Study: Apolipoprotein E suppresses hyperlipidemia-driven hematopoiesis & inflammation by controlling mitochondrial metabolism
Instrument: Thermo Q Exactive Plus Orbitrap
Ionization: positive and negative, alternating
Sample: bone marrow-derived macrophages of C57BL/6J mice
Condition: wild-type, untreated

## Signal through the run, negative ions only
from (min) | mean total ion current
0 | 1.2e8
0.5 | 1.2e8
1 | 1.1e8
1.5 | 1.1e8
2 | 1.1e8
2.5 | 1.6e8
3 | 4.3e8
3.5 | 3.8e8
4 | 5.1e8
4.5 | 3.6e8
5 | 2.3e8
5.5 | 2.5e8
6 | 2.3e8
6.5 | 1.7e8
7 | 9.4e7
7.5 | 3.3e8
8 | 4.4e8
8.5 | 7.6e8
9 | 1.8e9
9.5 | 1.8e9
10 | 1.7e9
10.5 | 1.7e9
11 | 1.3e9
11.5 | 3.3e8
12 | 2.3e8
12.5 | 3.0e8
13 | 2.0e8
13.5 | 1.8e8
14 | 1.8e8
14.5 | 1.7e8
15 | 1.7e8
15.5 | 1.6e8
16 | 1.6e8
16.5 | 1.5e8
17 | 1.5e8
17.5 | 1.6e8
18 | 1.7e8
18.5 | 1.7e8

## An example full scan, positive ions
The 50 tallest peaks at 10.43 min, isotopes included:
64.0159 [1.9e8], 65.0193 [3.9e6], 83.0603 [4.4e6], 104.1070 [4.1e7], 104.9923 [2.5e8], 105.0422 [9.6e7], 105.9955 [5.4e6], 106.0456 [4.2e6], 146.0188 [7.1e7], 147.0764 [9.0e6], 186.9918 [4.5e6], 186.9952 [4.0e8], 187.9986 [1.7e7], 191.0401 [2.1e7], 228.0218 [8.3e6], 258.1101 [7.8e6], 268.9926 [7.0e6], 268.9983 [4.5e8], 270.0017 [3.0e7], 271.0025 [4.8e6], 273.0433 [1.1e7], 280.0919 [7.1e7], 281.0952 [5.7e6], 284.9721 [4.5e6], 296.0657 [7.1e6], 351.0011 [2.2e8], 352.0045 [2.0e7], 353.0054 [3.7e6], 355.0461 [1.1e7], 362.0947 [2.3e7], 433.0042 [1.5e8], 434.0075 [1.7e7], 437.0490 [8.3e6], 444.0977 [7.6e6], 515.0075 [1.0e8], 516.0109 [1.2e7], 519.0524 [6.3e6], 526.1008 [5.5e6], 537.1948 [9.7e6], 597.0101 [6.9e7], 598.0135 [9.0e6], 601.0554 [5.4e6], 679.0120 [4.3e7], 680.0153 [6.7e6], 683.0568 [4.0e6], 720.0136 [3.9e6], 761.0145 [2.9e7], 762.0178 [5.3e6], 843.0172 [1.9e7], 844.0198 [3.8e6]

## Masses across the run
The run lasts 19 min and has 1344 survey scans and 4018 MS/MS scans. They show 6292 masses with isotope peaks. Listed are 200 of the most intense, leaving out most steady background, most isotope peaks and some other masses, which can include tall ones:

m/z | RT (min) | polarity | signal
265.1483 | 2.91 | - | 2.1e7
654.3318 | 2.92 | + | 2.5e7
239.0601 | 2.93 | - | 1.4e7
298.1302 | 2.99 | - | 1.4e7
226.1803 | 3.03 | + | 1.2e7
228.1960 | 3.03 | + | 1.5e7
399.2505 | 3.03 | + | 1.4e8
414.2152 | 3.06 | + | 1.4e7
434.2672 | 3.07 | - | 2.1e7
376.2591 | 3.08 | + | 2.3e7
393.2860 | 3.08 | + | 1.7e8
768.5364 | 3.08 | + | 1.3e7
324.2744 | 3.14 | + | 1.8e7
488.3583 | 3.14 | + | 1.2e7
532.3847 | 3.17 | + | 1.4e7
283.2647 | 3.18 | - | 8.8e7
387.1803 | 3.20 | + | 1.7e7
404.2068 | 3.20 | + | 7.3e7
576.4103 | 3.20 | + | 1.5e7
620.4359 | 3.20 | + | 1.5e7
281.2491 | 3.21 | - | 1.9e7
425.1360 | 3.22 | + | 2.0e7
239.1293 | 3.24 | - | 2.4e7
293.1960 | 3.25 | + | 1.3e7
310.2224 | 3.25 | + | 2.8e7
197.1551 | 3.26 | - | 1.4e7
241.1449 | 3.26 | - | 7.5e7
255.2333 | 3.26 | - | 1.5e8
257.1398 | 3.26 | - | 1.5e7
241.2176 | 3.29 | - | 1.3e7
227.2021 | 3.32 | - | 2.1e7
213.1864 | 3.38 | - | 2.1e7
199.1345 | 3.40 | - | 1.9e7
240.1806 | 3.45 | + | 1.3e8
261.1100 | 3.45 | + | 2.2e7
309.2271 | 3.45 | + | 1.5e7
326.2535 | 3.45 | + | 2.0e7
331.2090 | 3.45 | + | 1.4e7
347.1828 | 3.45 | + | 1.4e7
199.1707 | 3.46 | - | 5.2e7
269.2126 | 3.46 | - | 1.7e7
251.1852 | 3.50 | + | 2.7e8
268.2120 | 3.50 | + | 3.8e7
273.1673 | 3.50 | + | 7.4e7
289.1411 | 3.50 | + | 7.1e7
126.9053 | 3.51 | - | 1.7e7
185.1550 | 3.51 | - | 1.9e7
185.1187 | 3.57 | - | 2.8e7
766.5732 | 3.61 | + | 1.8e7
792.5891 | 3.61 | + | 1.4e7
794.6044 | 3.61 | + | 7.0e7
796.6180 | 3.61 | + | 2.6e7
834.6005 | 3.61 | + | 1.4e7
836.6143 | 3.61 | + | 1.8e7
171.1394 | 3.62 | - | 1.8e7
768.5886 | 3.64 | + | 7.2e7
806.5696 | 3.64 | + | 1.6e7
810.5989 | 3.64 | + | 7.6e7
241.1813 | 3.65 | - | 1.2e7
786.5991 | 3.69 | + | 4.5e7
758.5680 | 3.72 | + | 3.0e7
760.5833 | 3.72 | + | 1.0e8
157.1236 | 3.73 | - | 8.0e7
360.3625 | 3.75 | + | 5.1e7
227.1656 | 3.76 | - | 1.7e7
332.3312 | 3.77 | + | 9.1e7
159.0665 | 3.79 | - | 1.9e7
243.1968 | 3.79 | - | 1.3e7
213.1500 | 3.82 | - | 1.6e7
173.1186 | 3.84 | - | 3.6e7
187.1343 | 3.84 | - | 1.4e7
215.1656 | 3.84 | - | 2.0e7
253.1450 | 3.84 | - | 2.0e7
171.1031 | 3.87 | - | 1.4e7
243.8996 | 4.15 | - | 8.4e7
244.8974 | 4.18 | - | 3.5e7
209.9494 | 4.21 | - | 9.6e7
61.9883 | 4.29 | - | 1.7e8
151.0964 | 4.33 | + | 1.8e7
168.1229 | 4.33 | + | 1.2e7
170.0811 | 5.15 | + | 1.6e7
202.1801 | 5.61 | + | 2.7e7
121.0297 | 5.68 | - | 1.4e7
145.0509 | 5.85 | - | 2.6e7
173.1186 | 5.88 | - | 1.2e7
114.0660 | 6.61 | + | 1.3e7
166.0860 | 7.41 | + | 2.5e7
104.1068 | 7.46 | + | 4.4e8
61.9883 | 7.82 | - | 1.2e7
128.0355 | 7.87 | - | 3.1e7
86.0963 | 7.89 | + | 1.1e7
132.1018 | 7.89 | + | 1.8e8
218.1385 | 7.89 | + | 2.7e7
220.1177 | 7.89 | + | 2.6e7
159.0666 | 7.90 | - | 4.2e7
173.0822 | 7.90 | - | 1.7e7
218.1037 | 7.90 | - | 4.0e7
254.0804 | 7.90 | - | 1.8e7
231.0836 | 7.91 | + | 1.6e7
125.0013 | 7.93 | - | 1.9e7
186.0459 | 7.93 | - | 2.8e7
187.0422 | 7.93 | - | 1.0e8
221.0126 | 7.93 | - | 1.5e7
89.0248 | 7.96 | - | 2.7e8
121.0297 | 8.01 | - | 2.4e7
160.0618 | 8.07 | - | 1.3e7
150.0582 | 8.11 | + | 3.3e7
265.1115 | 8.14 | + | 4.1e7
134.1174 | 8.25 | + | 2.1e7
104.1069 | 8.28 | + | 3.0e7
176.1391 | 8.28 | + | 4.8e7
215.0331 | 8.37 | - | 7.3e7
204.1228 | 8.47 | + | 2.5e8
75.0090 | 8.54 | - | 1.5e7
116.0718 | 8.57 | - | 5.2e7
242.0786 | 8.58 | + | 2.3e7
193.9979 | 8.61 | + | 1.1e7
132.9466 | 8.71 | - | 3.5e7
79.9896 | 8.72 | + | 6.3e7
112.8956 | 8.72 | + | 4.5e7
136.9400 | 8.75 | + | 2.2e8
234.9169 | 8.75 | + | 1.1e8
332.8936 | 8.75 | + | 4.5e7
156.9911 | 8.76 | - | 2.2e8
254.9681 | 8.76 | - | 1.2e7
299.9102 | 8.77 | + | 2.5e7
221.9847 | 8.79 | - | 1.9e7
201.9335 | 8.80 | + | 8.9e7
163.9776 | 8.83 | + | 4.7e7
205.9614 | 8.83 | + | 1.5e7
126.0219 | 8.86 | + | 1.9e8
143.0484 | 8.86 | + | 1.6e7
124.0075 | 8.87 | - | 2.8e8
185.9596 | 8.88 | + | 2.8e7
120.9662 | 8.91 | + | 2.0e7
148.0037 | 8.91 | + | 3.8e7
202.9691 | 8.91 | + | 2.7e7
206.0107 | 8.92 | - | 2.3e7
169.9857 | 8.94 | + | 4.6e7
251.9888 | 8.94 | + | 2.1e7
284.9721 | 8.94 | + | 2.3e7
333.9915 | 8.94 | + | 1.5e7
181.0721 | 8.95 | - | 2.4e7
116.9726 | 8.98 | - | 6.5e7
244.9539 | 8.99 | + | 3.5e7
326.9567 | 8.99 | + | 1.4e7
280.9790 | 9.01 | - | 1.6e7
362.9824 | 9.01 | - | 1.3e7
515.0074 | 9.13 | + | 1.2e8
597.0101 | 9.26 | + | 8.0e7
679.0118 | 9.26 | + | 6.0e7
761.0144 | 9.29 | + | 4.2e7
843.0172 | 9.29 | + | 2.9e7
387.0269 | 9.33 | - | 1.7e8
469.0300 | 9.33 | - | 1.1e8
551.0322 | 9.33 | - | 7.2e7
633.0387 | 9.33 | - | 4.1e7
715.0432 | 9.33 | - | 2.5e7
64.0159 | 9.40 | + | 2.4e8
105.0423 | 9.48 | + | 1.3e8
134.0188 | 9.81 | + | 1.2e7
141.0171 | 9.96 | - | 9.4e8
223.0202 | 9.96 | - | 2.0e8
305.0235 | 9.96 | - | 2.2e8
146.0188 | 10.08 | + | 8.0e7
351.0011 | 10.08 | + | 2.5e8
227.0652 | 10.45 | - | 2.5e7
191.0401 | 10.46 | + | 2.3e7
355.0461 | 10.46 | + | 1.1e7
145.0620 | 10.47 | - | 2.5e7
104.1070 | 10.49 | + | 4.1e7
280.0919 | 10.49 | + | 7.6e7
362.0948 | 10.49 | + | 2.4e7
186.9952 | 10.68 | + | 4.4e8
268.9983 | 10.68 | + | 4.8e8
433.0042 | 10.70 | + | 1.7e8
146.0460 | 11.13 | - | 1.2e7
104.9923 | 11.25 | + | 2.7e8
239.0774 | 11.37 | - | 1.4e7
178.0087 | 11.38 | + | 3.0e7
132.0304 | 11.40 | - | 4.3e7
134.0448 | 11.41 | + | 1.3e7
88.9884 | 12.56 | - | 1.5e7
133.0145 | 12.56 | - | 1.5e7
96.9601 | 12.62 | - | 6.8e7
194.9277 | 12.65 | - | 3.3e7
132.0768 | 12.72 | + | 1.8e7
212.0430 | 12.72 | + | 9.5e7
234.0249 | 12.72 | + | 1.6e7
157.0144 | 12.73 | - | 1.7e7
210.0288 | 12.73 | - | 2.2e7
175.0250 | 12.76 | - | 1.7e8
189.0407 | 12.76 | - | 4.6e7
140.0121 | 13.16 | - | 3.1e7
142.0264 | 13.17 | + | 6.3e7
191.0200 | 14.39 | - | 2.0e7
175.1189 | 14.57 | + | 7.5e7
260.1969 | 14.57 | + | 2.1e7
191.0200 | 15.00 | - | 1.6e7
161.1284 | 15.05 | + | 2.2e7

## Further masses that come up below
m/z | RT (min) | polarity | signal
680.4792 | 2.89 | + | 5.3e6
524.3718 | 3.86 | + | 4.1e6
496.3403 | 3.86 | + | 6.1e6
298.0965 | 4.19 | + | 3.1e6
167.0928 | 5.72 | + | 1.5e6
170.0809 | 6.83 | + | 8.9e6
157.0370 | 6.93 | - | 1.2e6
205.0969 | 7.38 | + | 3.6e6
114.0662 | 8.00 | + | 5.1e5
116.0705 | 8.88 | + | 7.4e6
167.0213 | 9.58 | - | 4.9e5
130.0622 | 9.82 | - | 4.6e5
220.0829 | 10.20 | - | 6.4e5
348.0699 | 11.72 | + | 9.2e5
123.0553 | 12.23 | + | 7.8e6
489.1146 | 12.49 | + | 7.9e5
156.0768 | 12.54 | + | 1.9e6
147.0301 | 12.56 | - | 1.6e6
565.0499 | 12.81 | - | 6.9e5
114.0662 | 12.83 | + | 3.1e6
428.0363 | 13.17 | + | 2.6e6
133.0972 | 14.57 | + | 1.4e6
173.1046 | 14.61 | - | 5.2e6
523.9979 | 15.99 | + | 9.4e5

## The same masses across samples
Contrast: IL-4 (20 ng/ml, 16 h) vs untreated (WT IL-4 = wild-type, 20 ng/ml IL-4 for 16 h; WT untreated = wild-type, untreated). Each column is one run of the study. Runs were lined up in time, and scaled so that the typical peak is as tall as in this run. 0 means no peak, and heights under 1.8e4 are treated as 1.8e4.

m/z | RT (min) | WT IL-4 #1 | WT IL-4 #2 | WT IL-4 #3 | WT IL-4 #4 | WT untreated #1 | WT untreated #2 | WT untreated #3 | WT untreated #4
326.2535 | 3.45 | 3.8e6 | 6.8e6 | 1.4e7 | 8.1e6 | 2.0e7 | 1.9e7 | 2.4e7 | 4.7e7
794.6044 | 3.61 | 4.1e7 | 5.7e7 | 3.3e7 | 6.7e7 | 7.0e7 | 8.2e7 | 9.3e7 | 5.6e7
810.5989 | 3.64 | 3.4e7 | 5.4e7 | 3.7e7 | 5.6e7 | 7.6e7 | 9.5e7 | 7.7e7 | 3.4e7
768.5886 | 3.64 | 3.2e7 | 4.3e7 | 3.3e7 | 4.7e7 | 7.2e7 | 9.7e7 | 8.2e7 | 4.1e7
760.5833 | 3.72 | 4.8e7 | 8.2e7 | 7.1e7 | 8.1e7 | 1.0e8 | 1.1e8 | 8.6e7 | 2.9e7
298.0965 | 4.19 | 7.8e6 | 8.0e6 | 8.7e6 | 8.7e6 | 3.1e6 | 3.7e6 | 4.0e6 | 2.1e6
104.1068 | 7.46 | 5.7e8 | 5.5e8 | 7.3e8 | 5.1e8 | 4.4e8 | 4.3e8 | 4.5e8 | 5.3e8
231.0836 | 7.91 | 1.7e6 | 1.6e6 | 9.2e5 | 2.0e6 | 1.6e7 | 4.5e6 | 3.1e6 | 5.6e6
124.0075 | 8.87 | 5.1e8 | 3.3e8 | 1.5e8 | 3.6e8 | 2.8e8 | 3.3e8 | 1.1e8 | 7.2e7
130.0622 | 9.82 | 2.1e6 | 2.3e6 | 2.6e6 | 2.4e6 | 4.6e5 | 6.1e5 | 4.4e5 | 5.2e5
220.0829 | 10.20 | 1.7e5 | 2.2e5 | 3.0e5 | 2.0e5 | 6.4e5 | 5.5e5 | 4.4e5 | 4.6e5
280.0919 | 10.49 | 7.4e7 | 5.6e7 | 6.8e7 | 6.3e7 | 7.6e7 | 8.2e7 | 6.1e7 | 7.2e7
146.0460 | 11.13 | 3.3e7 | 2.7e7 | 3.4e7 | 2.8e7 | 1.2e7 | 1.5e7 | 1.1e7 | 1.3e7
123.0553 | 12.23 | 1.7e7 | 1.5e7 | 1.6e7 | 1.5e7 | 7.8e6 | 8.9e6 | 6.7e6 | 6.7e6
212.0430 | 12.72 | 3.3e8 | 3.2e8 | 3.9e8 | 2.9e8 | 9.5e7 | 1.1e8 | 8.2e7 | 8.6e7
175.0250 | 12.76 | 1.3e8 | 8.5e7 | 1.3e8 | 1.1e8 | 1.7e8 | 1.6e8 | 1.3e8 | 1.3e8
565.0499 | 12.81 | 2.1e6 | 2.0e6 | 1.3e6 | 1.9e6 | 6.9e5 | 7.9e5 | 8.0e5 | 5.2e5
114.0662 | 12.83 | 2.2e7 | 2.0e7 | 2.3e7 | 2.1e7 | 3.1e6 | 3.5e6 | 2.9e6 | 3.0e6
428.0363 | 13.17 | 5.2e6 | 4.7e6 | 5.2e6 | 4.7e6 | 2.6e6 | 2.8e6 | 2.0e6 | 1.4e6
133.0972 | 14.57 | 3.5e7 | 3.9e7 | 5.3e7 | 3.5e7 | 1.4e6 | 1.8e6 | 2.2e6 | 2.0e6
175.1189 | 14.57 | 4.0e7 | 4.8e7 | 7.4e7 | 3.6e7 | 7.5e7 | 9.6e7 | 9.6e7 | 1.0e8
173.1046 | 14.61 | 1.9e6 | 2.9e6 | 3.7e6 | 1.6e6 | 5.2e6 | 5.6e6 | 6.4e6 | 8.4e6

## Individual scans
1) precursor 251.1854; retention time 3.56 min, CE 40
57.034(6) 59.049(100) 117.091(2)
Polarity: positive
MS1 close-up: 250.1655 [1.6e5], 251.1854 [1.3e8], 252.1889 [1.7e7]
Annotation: [M+H]+ of C12H26O5; best candidate, uncertain: Tetrapropylene glycol, CC(O)COC(C)COC(C)COC(C)CO. Estimated probability 0.52.
Possible structures for C12H26O5 [M+H]+ (probability):
  Tetrapropylene glycol, CC(O)COC(C)COC(C)COC(C)CO, p=0.52
  CC(O)COCC(C)OC(C)COCC(C)O, p=0.07
  1-[2-[2-(2-hydroxypropoxy)propoxy]propoxy]propan-2-ol, CC(O)COCC(C)OCC(C)OCC(C)O, p=0.06
  3-[3-[3-(3-hydroxypropoxy)propoxy]propoxy]propan-1-ol, OCCCOCCCOCCCOCCCO, p=0.04
  none of these, p=0.31
Peak formulas, by exact mass:
  m/z 59.049 C3H7O+
  m/z 57.034 C3H5O+

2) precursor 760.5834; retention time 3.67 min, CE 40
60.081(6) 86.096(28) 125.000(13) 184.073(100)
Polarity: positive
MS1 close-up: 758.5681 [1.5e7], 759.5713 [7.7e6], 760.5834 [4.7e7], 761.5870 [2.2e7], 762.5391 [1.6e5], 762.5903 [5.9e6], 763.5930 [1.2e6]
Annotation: Fragments are those of a phosphatidylcholine. Mass fits PC 34:1, C42H82NO8P, as [M+H]+.
Peak formulas, by exact mass:
  m/z 184.073 C5H15NO4P+
  m/z 125.000 C2H6O4P+
  m/z 86.096 C5H12N+
  m/z 60.081 C3H10N+

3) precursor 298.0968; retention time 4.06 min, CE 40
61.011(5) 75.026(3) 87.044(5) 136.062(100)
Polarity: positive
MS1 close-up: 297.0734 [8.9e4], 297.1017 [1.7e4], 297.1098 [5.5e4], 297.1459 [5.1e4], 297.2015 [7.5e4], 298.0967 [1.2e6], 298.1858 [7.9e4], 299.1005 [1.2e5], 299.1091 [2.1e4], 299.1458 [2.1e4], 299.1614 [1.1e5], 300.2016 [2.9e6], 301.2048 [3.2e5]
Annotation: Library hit: 5'-methylthioadenosine; C11H15N5O3S; [M+H]+; OC1C(CSC)OC(n2cnc3c(N)ncnc32)C1O.
Peak formulas, by exact mass:
  m/z 136.062 C5H6N5+ protonated adenine
  m/z 75.026 C3H7S+
  m/z 61.011 C2H5S+

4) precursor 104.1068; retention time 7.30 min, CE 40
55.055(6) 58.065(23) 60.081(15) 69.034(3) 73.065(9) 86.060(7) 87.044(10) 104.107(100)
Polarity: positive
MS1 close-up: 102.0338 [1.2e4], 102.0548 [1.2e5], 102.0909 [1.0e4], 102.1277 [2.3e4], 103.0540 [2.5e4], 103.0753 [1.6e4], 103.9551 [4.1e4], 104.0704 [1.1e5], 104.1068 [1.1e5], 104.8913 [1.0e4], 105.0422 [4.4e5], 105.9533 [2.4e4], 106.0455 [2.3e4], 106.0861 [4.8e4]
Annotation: Best structure, with high confidence: Choline, C[N+](C)(C)CCO (C5H14NO, [M]+). A better scan would help confirm this. Estimated probability 0.91. The spectrum may be mixed.
Possible structures for C5H14NO [M]+ (probability):
  Choline, C[N+](C)(C)CCO, p=0.91
  none of these, p=0.09
Peak formulas, by exact mass:
  m/z 104.107 C5H14NO+ precursor
  m/z 73.065 C4H9O+ loss of CH5N
  m/z 60.081 C3H10N+ protonated trimethylamine
  m/z 58.065 C3H8N+ dimethyliminium
  m/z 55.055 C4H7+

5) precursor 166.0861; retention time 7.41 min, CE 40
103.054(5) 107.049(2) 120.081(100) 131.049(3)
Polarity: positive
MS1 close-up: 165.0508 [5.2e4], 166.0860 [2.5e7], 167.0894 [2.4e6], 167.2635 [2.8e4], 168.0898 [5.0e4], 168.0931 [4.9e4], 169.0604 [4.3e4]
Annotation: Phenylalanine, C9H11NO2, [M+H]+, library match (level 2). SMILES NC(Cc1ccccc1)C(=O)O.
Peak formulas, by exact mass:
  m/z 131.049 C9H7O+ loss of H2O + NH3
  m/z 120.081 C8H10N+ loss of CH2O2
  m/z 107.049 C7H7O+ loss of C2H5NO
  m/z 103.054 C8H7+ loss of CH5NO2

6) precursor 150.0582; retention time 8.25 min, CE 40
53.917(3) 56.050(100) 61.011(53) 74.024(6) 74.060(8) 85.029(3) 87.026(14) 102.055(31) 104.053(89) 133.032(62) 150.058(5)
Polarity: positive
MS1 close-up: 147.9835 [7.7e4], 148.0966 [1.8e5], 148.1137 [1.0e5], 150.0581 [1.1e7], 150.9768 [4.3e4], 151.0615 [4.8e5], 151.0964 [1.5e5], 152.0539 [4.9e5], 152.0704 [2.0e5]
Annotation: Methionine, C5H11NO2S, [M+H]+, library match (level 2). SMILES CSCCC(N)C(=O)O.
Peak formulas, by exact mass:
  m/z 150.058 C5H12NO2S+ precursor
  m/z 133.032 C5H9O2S+ loss of NH3
  m/z 104.053 C4H10NS+ loss of CH2O2
  m/z 102.055 C4H8NO2+ loss of CH4S
  m/z 87.026 C4H7S+ loss of CH5NO2
  m/z 85.029 C4H5O2+
  m/z 74.060 C3H8NO+ loss of C2H4OS
  m/z 74.024 C2H4NO2+ loss of C3H8S
  m/z 61.011 C2H5S+ loss of C3H7NO2
  m/z 56.050 C3H6N+ loss of C2H6O2S

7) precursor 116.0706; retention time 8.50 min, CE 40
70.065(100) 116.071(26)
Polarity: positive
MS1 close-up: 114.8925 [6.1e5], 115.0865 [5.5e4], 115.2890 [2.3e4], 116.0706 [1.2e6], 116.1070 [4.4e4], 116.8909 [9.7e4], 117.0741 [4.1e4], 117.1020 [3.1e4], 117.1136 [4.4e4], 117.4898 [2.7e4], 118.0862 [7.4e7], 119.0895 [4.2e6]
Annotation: Best structure, with high confidence: Proline, O=C(O)C1CCCN1 (C5H9NO2, [M+H]+). A better scan would help confirm this. Estimated probability 0.90.
Possible structures for C5H9NO2 [M+H]+ (probability):
  Proline, O=C(O)C1CCCN1, p=0.90
  none of these, p=0.10
Peak formulas, by exact mass:
  m/z 116.071 C5H10NO2+ precursor
  m/z 70.065 C4H8N+ pyrrolinium (proline/pyrrolidine immonium)

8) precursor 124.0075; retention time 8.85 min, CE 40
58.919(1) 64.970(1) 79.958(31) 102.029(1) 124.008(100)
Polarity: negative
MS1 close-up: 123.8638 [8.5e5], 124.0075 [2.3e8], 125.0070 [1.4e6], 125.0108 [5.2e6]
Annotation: Best structure, with high confidence: Taurine, NCCS(=O)(=O)O (C2H7NO3S, [M-H]-). Estimated probability 0.96.
Possible structures for C2H7NO3S [M-H]- (probability):
  Taurine, NCCS(=O)(=O)O, p=0.96
  none of these, p=0.04

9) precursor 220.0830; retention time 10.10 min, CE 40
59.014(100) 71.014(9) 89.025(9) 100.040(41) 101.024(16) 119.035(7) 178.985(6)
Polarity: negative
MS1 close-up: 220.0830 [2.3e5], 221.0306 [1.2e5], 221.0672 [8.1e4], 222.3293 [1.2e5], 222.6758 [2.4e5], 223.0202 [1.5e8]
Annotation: Level 2: N-acetylglucosamine | C8H15NO6 | [M-H]- | C1(O)C(O)C(CO)OC(O)C1NC(C)=O The spectrum does not separate it from N-Acetyl-D-Mannosamine (CC(=O)NC(C=O)C(O)C(O)C(O)CO).
Peak formulas, by exact mass:
  m/z 119.035 C4H7O4-
  m/z 101.024 C4H5O3-
  m/z 100.040 C4H6NO2-
  m/z 89.025 C3H5O3-
  m/z 71.014 C3H3O2-
  m/z 59.014 C2H3O2-

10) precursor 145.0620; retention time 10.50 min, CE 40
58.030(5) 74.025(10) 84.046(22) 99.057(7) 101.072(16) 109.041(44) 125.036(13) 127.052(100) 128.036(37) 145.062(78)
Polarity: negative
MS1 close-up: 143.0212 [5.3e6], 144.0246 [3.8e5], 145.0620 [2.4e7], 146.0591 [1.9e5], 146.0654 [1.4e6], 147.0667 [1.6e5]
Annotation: C5H10N2O3, seen as [M-H]-. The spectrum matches Glutamine, N=C(O)CCC(N)C(=O)O (MSI level 2). Could also be Ala-gly (CC(N)C(=O)NCC(=O)O).
Peak formulas, by exact mass:
  m/z 145.062 C5H9N2O3- precursor
  m/z 128.036 C5H6NO3- loss of NH3
  m/z 127.052 C5H7N2O2- loss of H2O
  m/z 109.041 C5H5N2O- loss of 2 H2O
  m/z 101.072 C4H9N2O- loss of CO2
  m/z 84.046 C4H6NO- loss of CH3NO2
  m/z 74.025 C2H4NO2- loss of C3H5NO

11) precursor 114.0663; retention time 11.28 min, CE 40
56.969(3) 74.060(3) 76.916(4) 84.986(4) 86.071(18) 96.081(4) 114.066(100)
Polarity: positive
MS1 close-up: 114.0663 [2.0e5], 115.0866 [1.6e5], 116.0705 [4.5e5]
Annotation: Likely formula C4H7N3O ([M+H]+, ion C4H8N3O+). Estimated probability 0.96.
Possible structures for C4H7N3O [M+H]+ (probability):
  Creatinine, CN1CC(=O)NC1=N, p=0.35
  none of these, p=0.65
Peak formulas, by exact mass:
  m/z 114.066 C4H8N3O+ precursor
  m/z 86.071 C3H8N3+ loss of CO
  m/z 74.060 C3H8NO+ loss of CN2

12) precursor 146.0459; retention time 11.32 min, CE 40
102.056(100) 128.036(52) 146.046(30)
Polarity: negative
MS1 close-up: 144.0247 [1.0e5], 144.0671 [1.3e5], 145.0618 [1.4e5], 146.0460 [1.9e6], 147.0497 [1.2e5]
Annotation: Best structure, with high confidence: glutamic acid, NC(CCC(=O)O)C(=O)O (C5H9NO4, [M-H]-). Estimated probability 0.96. Class: Carboxylic acids and derivatives.
Possible structures for C5H9NO4 [M-H]- (probability):
  glutamic acid, NC(CCC(=O)O)C(=O)O, p=0.96
  none of these, p=0.04
Peak formulas, by exact mass:
  m/z 146.046 C5H8NO4- precursor
  m/z 128.036 C5H6NO3- loss of H2O
  m/z 102.056 C4H8NO2- loss of CO2

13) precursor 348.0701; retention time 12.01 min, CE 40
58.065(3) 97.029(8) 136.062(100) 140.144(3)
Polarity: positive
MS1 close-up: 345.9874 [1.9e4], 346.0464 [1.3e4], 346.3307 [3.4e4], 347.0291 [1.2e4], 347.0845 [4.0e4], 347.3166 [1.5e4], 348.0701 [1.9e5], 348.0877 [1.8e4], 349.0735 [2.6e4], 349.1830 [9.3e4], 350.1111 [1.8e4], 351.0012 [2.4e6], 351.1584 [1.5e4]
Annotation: 3'-AMP, Nc1ncnc2c1ncn2C1OC(CO)C(OP(=O)(O)O)C1O or a close isomer (C10H14N5O7P, [M+H]+). Estimated probability 0.92.
Peak formulas, by exact mass:
  m/z 136.062 C5H6N5+
  m/z 97.029 C5H5O2+

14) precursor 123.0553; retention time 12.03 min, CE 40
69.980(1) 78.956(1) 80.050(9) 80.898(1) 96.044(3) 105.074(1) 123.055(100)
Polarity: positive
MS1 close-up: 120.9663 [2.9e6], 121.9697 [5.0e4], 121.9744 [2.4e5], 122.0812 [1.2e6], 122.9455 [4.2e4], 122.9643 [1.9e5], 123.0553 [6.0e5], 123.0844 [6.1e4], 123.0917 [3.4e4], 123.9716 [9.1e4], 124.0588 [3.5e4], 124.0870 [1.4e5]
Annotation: Best structure, with high confidence: Nicotinamide, NC(=O)c1cccnc1 (C6H6N2O, [M+H]+). Estimated probability 0.91.
Possible structures for C6H6N2O [M+H]+ (probability):
  Nicotinamide, NC(=O)c1cccnc1, p=0.91
  none of these, p=0.09
Peak formulas, by exact mass:
  m/z 123.055 C6H7N2O+ precursor
  m/z 96.044 C5H6NO+ loss of HCN
  m/z 80.050 C5H6N+ loss of HNCO

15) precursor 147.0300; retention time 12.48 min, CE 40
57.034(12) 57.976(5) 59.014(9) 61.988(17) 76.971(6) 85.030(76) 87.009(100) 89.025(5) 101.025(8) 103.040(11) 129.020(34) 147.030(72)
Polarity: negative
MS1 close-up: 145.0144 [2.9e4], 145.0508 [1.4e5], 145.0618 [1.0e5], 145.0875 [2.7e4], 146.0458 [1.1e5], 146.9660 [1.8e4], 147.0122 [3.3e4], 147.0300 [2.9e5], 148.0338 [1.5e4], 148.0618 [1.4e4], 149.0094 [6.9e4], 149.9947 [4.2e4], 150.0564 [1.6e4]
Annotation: Citramalic acid, C5H8O5, [M-H]-, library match (level 2). SMILES CC(O)(CC(=O)O)C(=O)O.
Peak formulas, by exact mass:
  m/z 147.030 C5H7O5- precursor
  m/z 129.020 C5H5O4- loss of H2O
  m/z 103.040 C4H7O3- loss of CO2
  m/z 101.025 C4H5O3- loss of CH2O2
  m/z 87.009 C3H3O3- loss of C2H4O2
  m/z 85.030 C4H5O2- loss of CH2O3
  m/z 59.014 C2H3O2- acetate or sugar cross-ring ion
  m/z 57.034 C3H5O- loss of C2H2O4

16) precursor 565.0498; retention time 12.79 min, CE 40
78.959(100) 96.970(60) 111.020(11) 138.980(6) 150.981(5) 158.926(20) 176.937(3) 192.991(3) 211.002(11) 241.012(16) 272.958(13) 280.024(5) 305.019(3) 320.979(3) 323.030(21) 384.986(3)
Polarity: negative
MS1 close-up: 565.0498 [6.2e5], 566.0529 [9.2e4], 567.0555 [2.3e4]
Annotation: Uridine diphosphate glucose, C15H24N2O17P2, [M-H]-, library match (level 2). SMILES O=c1nc(O)ccn1C1OC(COP(=O)(O)OP(=O)(O)OC2OC(CO)C(O)C(O)C2O)C(O)C1O Regioisomers cannot be ruled out by MS2.
Peak formulas, by exact mass:
  m/z 384.986 C9H11N2O11P2-
  m/z 280.024 C8H11NO8P-
  m/z 241.012 C6H10O8P-
  m/z 211.002 C5H8O7P-
  m/z 192.991 C5H6O6P-
  m/z 150.981 C3H4O5P-
  m/z 138.980 C2H4O5P-
  m/z 111.020 C4H3N2O2-
  m/z 96.970 H2O4P-
  m/z 78.959 O3P-

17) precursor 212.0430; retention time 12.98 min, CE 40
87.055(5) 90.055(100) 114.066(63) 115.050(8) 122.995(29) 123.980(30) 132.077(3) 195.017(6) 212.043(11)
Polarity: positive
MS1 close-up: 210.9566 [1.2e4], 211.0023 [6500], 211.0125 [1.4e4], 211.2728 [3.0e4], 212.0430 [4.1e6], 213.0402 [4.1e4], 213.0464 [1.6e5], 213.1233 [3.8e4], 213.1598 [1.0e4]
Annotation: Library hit: Phosphocreatine; C4H10N3O5P; [M+H]+; CN(CC(=O)O)C(=N)NP(=O)(O)O.
Peak formulas, by exact mass:
  m/z 212.043 C4H11N3O5P+ precursor
  m/z 195.017 C4H8N2O5P+ loss of NH3
  m/z 132.077 C4H10N3O2+ from *NC(=N)N(C)CC(=O)O
  m/z 123.980 CH3NO4P+ loss of C3H8N2O
  m/z 115.050 C4H7N2O2+ from *C(=N)N(C)CC(=O)O
  m/z 114.066 C4H8N3O+ loss of H3PO4
  m/z 90.055 C3H8NO2+
  m/z 87.055 C3H7N2O+

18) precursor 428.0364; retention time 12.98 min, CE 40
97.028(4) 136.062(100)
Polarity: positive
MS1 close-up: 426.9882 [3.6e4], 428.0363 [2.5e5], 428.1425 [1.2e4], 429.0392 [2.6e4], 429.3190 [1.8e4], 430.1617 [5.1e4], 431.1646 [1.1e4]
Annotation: Likely Adenosine 5'-diphosphate, Nc1ncnc2c1ncn2C1OC(COP(=O)(O)OP(=O)(O)O)C(O)C1O or a close isomer (C10H15N5O10P2, [M+H]+). Estimated probability 0.81.
Possible structures for C10H15N5O10P2 [M+H]+ (probability):
  Adenosine 5'-diphosphate, Nc1ncnc2c1ncn2C1OC(COP(=O)(O)OP(=O)(O)O)C(O)C1O, p=0.46
  Adenosine 3',5'-diphosphate, Nc1ncnc2c1ncn2C1OC(COP(=O)(O)O)C(OP(=O)(O)O)C1O, p=0.06
  none of these, p=0.48
Peak formulas, by exact mass:
  m/z 136.062 C5H6N5+
  m/z 97.028 C5H5O2+

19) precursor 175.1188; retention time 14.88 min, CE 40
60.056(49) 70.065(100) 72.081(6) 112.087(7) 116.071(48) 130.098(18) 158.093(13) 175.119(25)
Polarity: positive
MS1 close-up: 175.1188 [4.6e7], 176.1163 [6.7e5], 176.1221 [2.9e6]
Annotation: [M+H]+, C6H14N4O2, N=C(N)NCCCC(N)C(=O)O, Arginine [level 2].
Peak formulas, by exact mass:
  m/z 175.119 C6H15N4O2+ precursor
  m/z 158.093 C6H12N3O2+ loss of NH3
  m/z 130.098 C5H12N3O+ loss of CH3NO
  m/z 116.071 C5H10NO2+ from *CCCC(N)C(=O)O
  m/z 112.087 C5H10N3+ loss of CH5NO2
  m/z 72.081 C4H10N+
  m/z 70.065 C4H8N+

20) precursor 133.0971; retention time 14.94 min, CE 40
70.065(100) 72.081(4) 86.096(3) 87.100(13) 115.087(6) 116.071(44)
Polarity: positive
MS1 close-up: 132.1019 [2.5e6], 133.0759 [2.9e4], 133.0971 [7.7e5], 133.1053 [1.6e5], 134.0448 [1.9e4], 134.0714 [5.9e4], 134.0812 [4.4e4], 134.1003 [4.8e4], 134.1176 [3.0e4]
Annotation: Likely Ornithine, NCCCC(N)C(=O)O (C5H12N2O2, [M+H]+). Estimated probability 0.82.
Possible structures for C5H12N2O2 [M+H]+ (probability):
  Ornithine, NCCCC(N)C(=O)O, p=0.82
  none of these, p=0.18
Peak formulas, by exact mass:
  m/z 116.071 C5H10NO2+ loss of NH3
  m/z 115.087 C5H11N2O+ loss of H2O
  m/z 70.065 C4H8N+ loss of CH5NO2

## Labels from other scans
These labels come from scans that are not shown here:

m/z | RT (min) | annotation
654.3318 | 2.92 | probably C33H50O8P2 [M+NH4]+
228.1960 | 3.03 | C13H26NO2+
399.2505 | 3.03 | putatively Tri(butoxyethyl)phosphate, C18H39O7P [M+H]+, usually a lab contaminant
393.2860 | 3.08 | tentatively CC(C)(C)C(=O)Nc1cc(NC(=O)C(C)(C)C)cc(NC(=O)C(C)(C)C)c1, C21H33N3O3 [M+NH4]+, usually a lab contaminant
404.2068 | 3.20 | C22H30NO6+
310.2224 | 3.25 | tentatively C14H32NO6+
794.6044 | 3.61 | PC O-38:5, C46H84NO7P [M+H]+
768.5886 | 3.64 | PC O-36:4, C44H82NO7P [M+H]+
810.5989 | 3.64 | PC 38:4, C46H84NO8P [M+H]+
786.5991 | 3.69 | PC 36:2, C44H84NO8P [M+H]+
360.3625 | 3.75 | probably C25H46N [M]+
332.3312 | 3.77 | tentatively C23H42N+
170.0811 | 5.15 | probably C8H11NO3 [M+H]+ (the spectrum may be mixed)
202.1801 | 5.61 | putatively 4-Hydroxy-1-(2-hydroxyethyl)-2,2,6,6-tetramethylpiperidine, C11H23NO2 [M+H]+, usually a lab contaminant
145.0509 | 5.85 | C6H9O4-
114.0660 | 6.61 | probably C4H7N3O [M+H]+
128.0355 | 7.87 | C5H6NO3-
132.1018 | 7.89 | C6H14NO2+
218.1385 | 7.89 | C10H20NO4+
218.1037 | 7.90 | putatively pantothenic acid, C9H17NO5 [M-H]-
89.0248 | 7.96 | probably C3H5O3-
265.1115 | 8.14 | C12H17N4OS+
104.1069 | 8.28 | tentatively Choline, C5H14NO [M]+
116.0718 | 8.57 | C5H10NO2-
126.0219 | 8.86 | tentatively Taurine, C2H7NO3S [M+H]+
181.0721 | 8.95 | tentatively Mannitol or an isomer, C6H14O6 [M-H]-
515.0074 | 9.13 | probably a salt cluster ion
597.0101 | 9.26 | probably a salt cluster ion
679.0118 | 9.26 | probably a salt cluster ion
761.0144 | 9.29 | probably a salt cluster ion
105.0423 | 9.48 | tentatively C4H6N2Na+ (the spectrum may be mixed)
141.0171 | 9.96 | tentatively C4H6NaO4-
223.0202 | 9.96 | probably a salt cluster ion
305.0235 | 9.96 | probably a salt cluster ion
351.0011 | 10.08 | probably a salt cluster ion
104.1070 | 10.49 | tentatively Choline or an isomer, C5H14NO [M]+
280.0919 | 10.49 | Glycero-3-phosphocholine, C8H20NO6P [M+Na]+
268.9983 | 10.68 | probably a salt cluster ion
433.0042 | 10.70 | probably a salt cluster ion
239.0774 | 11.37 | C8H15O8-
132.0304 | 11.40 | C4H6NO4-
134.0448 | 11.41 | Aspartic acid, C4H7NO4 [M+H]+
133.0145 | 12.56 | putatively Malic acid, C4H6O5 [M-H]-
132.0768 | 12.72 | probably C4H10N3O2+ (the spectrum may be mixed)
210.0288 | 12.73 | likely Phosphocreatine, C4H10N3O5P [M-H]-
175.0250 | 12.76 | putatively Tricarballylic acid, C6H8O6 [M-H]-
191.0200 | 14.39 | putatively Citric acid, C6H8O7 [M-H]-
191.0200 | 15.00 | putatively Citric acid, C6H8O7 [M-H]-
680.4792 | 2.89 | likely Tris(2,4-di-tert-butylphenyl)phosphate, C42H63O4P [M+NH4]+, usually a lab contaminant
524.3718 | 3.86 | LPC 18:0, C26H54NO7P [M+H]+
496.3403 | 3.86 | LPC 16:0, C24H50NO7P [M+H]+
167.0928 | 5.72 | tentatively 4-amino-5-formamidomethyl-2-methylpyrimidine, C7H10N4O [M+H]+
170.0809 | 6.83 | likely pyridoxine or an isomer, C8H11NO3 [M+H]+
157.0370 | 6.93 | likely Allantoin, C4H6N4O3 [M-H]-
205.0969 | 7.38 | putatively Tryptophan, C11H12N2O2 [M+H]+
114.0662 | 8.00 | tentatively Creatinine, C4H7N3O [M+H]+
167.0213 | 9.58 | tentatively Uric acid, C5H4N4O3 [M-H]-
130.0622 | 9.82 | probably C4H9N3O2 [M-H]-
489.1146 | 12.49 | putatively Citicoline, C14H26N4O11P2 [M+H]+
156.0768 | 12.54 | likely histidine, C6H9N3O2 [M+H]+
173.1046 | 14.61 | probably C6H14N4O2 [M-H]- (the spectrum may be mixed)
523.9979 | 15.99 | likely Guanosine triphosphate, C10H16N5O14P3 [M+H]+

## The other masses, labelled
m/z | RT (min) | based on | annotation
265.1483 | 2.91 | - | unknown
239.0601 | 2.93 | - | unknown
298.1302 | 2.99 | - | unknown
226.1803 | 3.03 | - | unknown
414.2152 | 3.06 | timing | probably [M+K]+ of the molecule that gives 393.2860 (C21H33N3O3), usually a lab contaminant
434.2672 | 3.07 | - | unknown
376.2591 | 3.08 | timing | probably [M+H]+ of the molecule that gives 393.2860 (C21H33N3O3), usually a lab contaminant
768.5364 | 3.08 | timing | probably [2M+NH4]+ of the molecule that gives 393.2860 (C21H33N3O3), usually a lab contaminant
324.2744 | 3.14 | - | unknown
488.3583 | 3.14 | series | likely a PEG-type polymer or detergent, one of a series with steps of C2H4O
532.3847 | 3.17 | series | likely a PEG-type polymer or detergent, one of a series with steps of C2H4O
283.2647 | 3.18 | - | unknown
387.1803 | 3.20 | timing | probably [M+H]+ of the molecule that gives 404.2068 (C22H26O6)
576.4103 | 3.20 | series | likely a PEG-type polymer or detergent, one of a series with steps of C2H4O
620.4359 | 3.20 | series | likely a PEG-type polymer or detergent, one of a series with steps of C2H4O
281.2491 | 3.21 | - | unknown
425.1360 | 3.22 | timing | probably [M+K]+ of the molecule that gives 404.2068 (C22H26O6)
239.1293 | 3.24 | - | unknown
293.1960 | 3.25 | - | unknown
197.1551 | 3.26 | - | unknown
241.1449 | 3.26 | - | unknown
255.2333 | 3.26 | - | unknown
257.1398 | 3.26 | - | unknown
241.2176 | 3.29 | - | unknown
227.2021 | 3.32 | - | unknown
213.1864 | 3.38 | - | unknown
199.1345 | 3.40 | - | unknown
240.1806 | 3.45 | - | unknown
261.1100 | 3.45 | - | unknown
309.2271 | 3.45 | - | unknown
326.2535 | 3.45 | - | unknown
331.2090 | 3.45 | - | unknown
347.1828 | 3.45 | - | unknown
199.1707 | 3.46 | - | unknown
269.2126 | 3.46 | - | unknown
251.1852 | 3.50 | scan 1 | tentatively Tetrapropylene glycol, C12H26O5 [M+H]+, usually a lab contaminant
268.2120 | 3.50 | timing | probably [M+NH4]+ of the molecule that gives 251.1852 (tentatively Tetrapropylene glycol), usually a lab contaminant
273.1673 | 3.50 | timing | probably [M+Na]+ of the molecule that gives 251.1852 (tentatively Tetrapropylene glycol), usually a lab contaminant
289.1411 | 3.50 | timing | probably [M+K]+ of the molecule that gives 251.1852 (tentatively Tetrapropylene glycol), usually a lab contaminant
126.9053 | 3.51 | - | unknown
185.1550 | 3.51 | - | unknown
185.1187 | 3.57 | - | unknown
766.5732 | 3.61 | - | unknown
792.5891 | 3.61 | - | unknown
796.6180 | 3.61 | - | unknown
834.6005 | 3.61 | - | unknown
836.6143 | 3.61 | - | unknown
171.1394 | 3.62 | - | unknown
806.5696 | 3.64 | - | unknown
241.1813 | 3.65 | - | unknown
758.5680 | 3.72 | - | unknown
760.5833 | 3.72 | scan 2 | PC 34:1, C42H82NO8P [M+H]+
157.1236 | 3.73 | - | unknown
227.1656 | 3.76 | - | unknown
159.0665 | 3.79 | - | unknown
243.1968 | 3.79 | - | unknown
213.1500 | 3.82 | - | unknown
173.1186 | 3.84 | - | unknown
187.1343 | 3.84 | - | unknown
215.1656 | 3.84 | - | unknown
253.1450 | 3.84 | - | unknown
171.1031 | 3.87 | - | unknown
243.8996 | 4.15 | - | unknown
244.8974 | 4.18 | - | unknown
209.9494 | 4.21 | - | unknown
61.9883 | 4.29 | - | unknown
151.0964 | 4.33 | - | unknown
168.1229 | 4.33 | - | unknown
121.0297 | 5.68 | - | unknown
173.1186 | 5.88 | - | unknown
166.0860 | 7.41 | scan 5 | putatively Phenylalanine, C9H11NO2 [M+H]+
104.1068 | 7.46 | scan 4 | likely Choline, C5H14NO [M]+ (the spectrum may be mixed)
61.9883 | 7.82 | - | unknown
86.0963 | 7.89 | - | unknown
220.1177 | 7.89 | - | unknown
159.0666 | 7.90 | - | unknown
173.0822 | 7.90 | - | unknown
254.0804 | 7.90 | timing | probably [M+Cl]- of the molecule that gives 218.1037 (putatively pantothenic acid)
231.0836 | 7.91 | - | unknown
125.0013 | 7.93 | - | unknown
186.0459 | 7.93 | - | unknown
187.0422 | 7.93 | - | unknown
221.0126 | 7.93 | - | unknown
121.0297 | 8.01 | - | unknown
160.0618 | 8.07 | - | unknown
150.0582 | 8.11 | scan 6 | putatively Methionine, C5H11NO2S [M+H]+
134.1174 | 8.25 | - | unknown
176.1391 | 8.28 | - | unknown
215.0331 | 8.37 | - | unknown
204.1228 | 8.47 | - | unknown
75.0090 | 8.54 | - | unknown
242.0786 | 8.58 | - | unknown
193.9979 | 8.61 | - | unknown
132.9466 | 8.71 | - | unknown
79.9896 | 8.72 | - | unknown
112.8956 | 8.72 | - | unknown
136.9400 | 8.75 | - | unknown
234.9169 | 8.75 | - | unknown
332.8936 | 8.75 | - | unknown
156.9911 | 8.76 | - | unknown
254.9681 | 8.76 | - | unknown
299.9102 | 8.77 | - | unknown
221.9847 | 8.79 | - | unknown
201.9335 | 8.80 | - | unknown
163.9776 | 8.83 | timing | probably [M+K]+ of the molecule that gives 126.0219 (tentatively Taurine)
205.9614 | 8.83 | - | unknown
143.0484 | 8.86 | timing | probably [M+NH4]+ of the molecule that gives 126.0219 (tentatively Taurine)
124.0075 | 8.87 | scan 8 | Taurine, C2H7NO3S [M-H]-
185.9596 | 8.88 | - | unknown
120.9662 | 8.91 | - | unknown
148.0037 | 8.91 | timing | probably [M+Na]+ of the molecule that gives 126.0219 (tentatively Taurine)
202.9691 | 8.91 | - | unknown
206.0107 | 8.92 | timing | probably [M-H+CH3COONa]- of the molecule that gives 124.0075 (Taurine)
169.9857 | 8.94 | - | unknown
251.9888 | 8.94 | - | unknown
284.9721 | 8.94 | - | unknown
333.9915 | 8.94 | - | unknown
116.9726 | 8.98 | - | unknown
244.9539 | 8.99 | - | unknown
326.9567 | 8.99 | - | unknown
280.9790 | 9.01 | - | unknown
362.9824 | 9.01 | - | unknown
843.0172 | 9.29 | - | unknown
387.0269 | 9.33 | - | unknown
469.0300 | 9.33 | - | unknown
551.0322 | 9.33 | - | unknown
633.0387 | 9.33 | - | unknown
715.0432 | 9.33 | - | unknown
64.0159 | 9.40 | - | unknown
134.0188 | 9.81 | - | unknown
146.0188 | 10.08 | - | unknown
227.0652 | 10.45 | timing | probably [M-H+CH3COONa]- of the molecule that gives 145.0620 (putatively Glutamine or an isomer)
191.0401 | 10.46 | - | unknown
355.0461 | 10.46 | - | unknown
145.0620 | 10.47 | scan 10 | putatively Glutamine or an isomer, C5H10N2O3 [M-H]-
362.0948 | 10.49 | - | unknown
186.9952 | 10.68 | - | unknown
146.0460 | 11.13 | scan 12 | glutamic acid, C5H9NO4 [M-H]-
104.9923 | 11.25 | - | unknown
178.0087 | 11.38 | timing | probably [M+2Na-H]+ of the molecule that gives 134.0448 (Aspartic acid)
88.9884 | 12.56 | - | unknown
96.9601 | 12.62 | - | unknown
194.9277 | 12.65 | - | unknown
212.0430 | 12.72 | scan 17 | putatively Phosphocreatine, C4H10N3O5P [M+H]+
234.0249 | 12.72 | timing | probably [M+Na]+ of the molecule that gives 212.0430 (putatively Phosphocreatine)
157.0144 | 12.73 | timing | probably [M-H-H2O]- of the molecule that gives 175.0250 (putatively Tricarballylic acid)
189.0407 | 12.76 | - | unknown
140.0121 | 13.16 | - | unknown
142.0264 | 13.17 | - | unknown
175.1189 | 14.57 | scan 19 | putatively Arginine, C6H14N4O2 [M+H]+
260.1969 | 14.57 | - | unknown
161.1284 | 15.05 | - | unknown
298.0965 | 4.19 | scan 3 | putatively 5'-methylthioadenosine, C11H15N5O3S [M+H]+
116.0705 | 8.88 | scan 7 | likely Proline, C5H9NO2 [M+H]+
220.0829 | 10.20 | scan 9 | putatively N-acetylglucosamine or an isomer, C8H15NO6 [M-H]-
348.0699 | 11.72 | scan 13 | 3'-AMP or an isomer, C10H14N5O7P [M+H]+
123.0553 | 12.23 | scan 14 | Nicotinamide, C6H6N2O [M+H]+
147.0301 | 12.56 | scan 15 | putatively Citramalic acid, C5H8O5 [M-H]-
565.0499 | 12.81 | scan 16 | putatively Uridine diphosphate glucose or an isomer, C15H24N2O17P2 [M-H]-
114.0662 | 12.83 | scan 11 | probably C4H7N3O [M+H]+
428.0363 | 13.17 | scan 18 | likely Adenosine 5'-diphosphate or an isomer, C10H15N5O10P2 [M+H]+
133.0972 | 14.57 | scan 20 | likely Ornithine, C5H12N2O2 [M+H]+

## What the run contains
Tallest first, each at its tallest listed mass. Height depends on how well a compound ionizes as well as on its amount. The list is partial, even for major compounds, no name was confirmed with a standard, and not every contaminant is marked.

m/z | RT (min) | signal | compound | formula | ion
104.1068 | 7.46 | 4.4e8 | likely Choline (the spectrum may be mixed) | C5H14NO | [M]+
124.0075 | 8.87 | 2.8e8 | Taurine | C2H7NO3S | [M-H]-
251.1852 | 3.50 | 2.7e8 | tentatively Tetrapropylene glycol, usually a lab contaminant | C12H26O5 | [M+H]+
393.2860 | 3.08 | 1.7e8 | tentatively CC(C)(C)C(=O)Nc1cc(NC(=O)C(C)(C)C)cc(NC(=O)C(C)(C)C)c1, usually a lab contaminant | C21H33N3O3 | [M+NH4]+
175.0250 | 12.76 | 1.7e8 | putatively Tricarballylic acid | C6H8O6 | [M-H]-
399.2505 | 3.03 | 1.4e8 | putatively Tri(butoxyethyl)phosphate, usually a lab contaminant | C18H39O7P | [M+H]+
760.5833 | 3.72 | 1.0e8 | PC 34:1 | C42H82NO8P | [M+H]+
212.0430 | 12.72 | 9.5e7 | putatively Phosphocreatine | C4H10N3O5P | [M+H]+
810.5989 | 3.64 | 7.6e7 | PC 38:4 | C46H84NO8P | [M+H]+
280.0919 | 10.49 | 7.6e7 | Glycero-3-phosphocholine | C8H20NO6P | [M+Na]+
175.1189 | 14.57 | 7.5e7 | putatively Arginine | C6H14N4O2 | [M+H]+
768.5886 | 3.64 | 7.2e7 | PC O-36:4 | C44H82NO7P | [M+H]+
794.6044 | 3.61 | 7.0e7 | PC O-38:5 | C46H84NO7P | [M+H]+
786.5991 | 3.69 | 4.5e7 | PC 36:2 | C44H84NO8P | [M+H]+
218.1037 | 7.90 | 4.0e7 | putatively pantothenic acid | C9H17NO5 | [M-H]-
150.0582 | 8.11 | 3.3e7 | putatively Methionine | C5H11NO2S | [M+H]+
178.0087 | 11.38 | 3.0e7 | Aspartic acid | C4H7NO4 | probably [M+2Na-H]+
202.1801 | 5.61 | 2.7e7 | putatively 4-Hydroxy-1-(2-hydroxyethyl)-2,2,6,6-tetramethylpiperidine, usually a lab contaminant | C11H23NO2 | [M+H]+
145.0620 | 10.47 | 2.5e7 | putatively Glutamine or an isomer | C5H10N2O3 | [M-H]-
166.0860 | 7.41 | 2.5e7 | putatively Phenylalanine | C9H11NO2 | [M+H]+
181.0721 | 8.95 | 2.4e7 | tentatively Mannitol or an isomer | C6H14O6 | [M-H]-
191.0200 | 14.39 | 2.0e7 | putatively Citric acid | C6H8O7 | [M-H]-
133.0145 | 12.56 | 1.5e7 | putatively Malic acid | C4H6O5 | [M-H]-
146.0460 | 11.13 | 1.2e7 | glutamic acid | C5H9NO4 | [M-H]-
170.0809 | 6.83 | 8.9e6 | likely pyridoxine or an isomer | C8H11NO3 | [M+H]+
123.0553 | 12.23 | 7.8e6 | Nicotinamide | C6H6N2O | [M+H]+
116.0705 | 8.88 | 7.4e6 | likely Proline | C5H9NO2 | [M+H]+
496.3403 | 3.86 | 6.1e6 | LPC 16:0 | C24H50NO7P | [M+H]+
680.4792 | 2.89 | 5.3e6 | likely Tris(2,4-di-tert-butylphenyl)phosphate, usually a lab contaminant | C42H63O4P | [M+NH4]+
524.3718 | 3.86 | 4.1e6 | LPC 18:0 | C26H54NO7P | [M+H]+
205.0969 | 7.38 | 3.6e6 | putatively Tryptophan | C11H12N2O2 | [M+H]+
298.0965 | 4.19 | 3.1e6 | putatively 5'-methylthioadenosine | C11H15N5O3S | [M+H]+
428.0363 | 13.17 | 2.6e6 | likely Adenosine 5'-diphosphate or an isomer | C10H15N5O10P2 | [M+H]+
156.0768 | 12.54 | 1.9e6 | likely histidine | C6H9N3O2 | [M+H]+
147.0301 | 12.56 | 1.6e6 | putatively Citramalic acid | C5H8O5 | [M-H]-
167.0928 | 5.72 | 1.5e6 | tentatively 4-amino-5-formamidomethyl-2-methylpyrimidine | C7H10N4O | [M+H]+
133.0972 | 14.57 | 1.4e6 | likely Ornithine | C5H12N2O2 | [M+H]+
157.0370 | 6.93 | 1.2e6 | likely Allantoin | C4H6N4O3 | [M-H]-
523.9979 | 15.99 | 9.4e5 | likely Guanosine triphosphate | C10H16N5O14P3 | [M+H]+
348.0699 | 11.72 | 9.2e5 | 3'-AMP or an isomer | C10H14N5O7P | [M+H]+
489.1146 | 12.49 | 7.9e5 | putatively Citicoline | C14H26N4O11P2 | [M+H]+
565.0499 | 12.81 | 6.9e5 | putatively Uridine diphosphate glucose or an isomer | C15H24N2O17P2 | [M-H]-
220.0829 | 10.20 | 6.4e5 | putatively N-acetylglucosamine or an isomer | C8H15NO6 | [M-H]-
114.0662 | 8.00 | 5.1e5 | tentatively Creatinine | C4H7N3O | [M+H]+
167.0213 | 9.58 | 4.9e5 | tentatively Uric acid | C5H4N4O3 | [M-H]-

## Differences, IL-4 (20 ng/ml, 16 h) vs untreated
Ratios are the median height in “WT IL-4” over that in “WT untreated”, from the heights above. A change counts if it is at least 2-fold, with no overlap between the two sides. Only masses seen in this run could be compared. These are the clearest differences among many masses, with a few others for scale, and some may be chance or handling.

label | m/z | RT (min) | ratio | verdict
likely Ornithine, C5H12N2O2 [M+H]+ | 133.0972 | 14.57 | 19 | higher in WT IL-4
probably C4H7N3O [M+H]+ | 114.0662 | 12.83 | 7 | higher in WT IL-4
probably C4H9N3O2 [M-H]- | 130.0622 | 9.82 | 4.8 | higher in WT IL-4
putatively Phosphocreatine, C4H10N3O5P [M+H]+ | 212.0430 | 12.72 | 3.6 | higher in WT IL-4
putatively Uridine diphosphate glucose or an isomer, C15H24N2O17P2 [M-H]- | 565.0499 | 12.81 | 2.6 | higher in WT IL-4
putatively 5'-methylthioadenosine, C11H15N5O3S [M+H]+ | 298.0965 | 4.19 | 2.5 | higher in WT IL-4
glutamic acid, C5H9NO4 [M-H]- | 146.0460 | 11.13 | 2.4 | higher in WT IL-4
likely Adenosine 5'-diphosphate or an isomer, C10H15N5O10P2 [M+H]+ | 428.0363 | 13.17 | 2.2 | higher in WT IL-4
Nicotinamide, C6H6N2O [M+H]+ | 123.0553 | 12.23 | 2.1 | higher in WT IL-4
Taurine, C2H7NO3S [M-H]- | 124.0075 | 8.87 | 1.8 | no clear change
likely Choline, C5H14NO [M]+ (the spectrum may be mixed) | 104.1068 | 7.46 | 1.3 | no clear change
Glycero-3-phosphocholine, C8H20NO6P [M+Na]+ | 280.0919 | 10.49 | 0.89 | no clear change
putatively Tricarballylic acid, C6H8O6 [M-H]- | 175.0250 | 12.76 | 0.83 | no clear change
PC 34:1, C42H82NO8P [M+H]+ | 760.5833 | 3.72 | 0.82 | no clear change
PC O-38:5, C46H84NO7P [M+H]+ | 794.6044 | 3.61 | 0.64 | no clear change
PC 38:4, C46H84NO8P [M+H]+ | 810.5989 | 3.64 | 0.59 | no clear change
PC O-36:4, C44H82NO7P [M+H]+ | 768.5886 | 3.64 | 0.49 | no clear change
putatively Arginine, C6H14N4O2 [M+H]+ | 175.1189 | 14.57 | 0.46 | lower in WT IL-4
putatively N-acetylglucosamine or an isomer, C8H15NO6 [M-H]- | 220.0829 | 10.20 | 0.42 | lower in WT IL-4
probably C6H14N4O2 [M-H]- (the spectrum may be mixed) | 173.1046 | 14.61 | 0.4 | lower in WT IL-4
unknown | 326.2535 | 3.45 | 0.34 | lower in WT IL-4
unknown | 231.0836 | 7.91 | 0.33 | lower in WT IL-4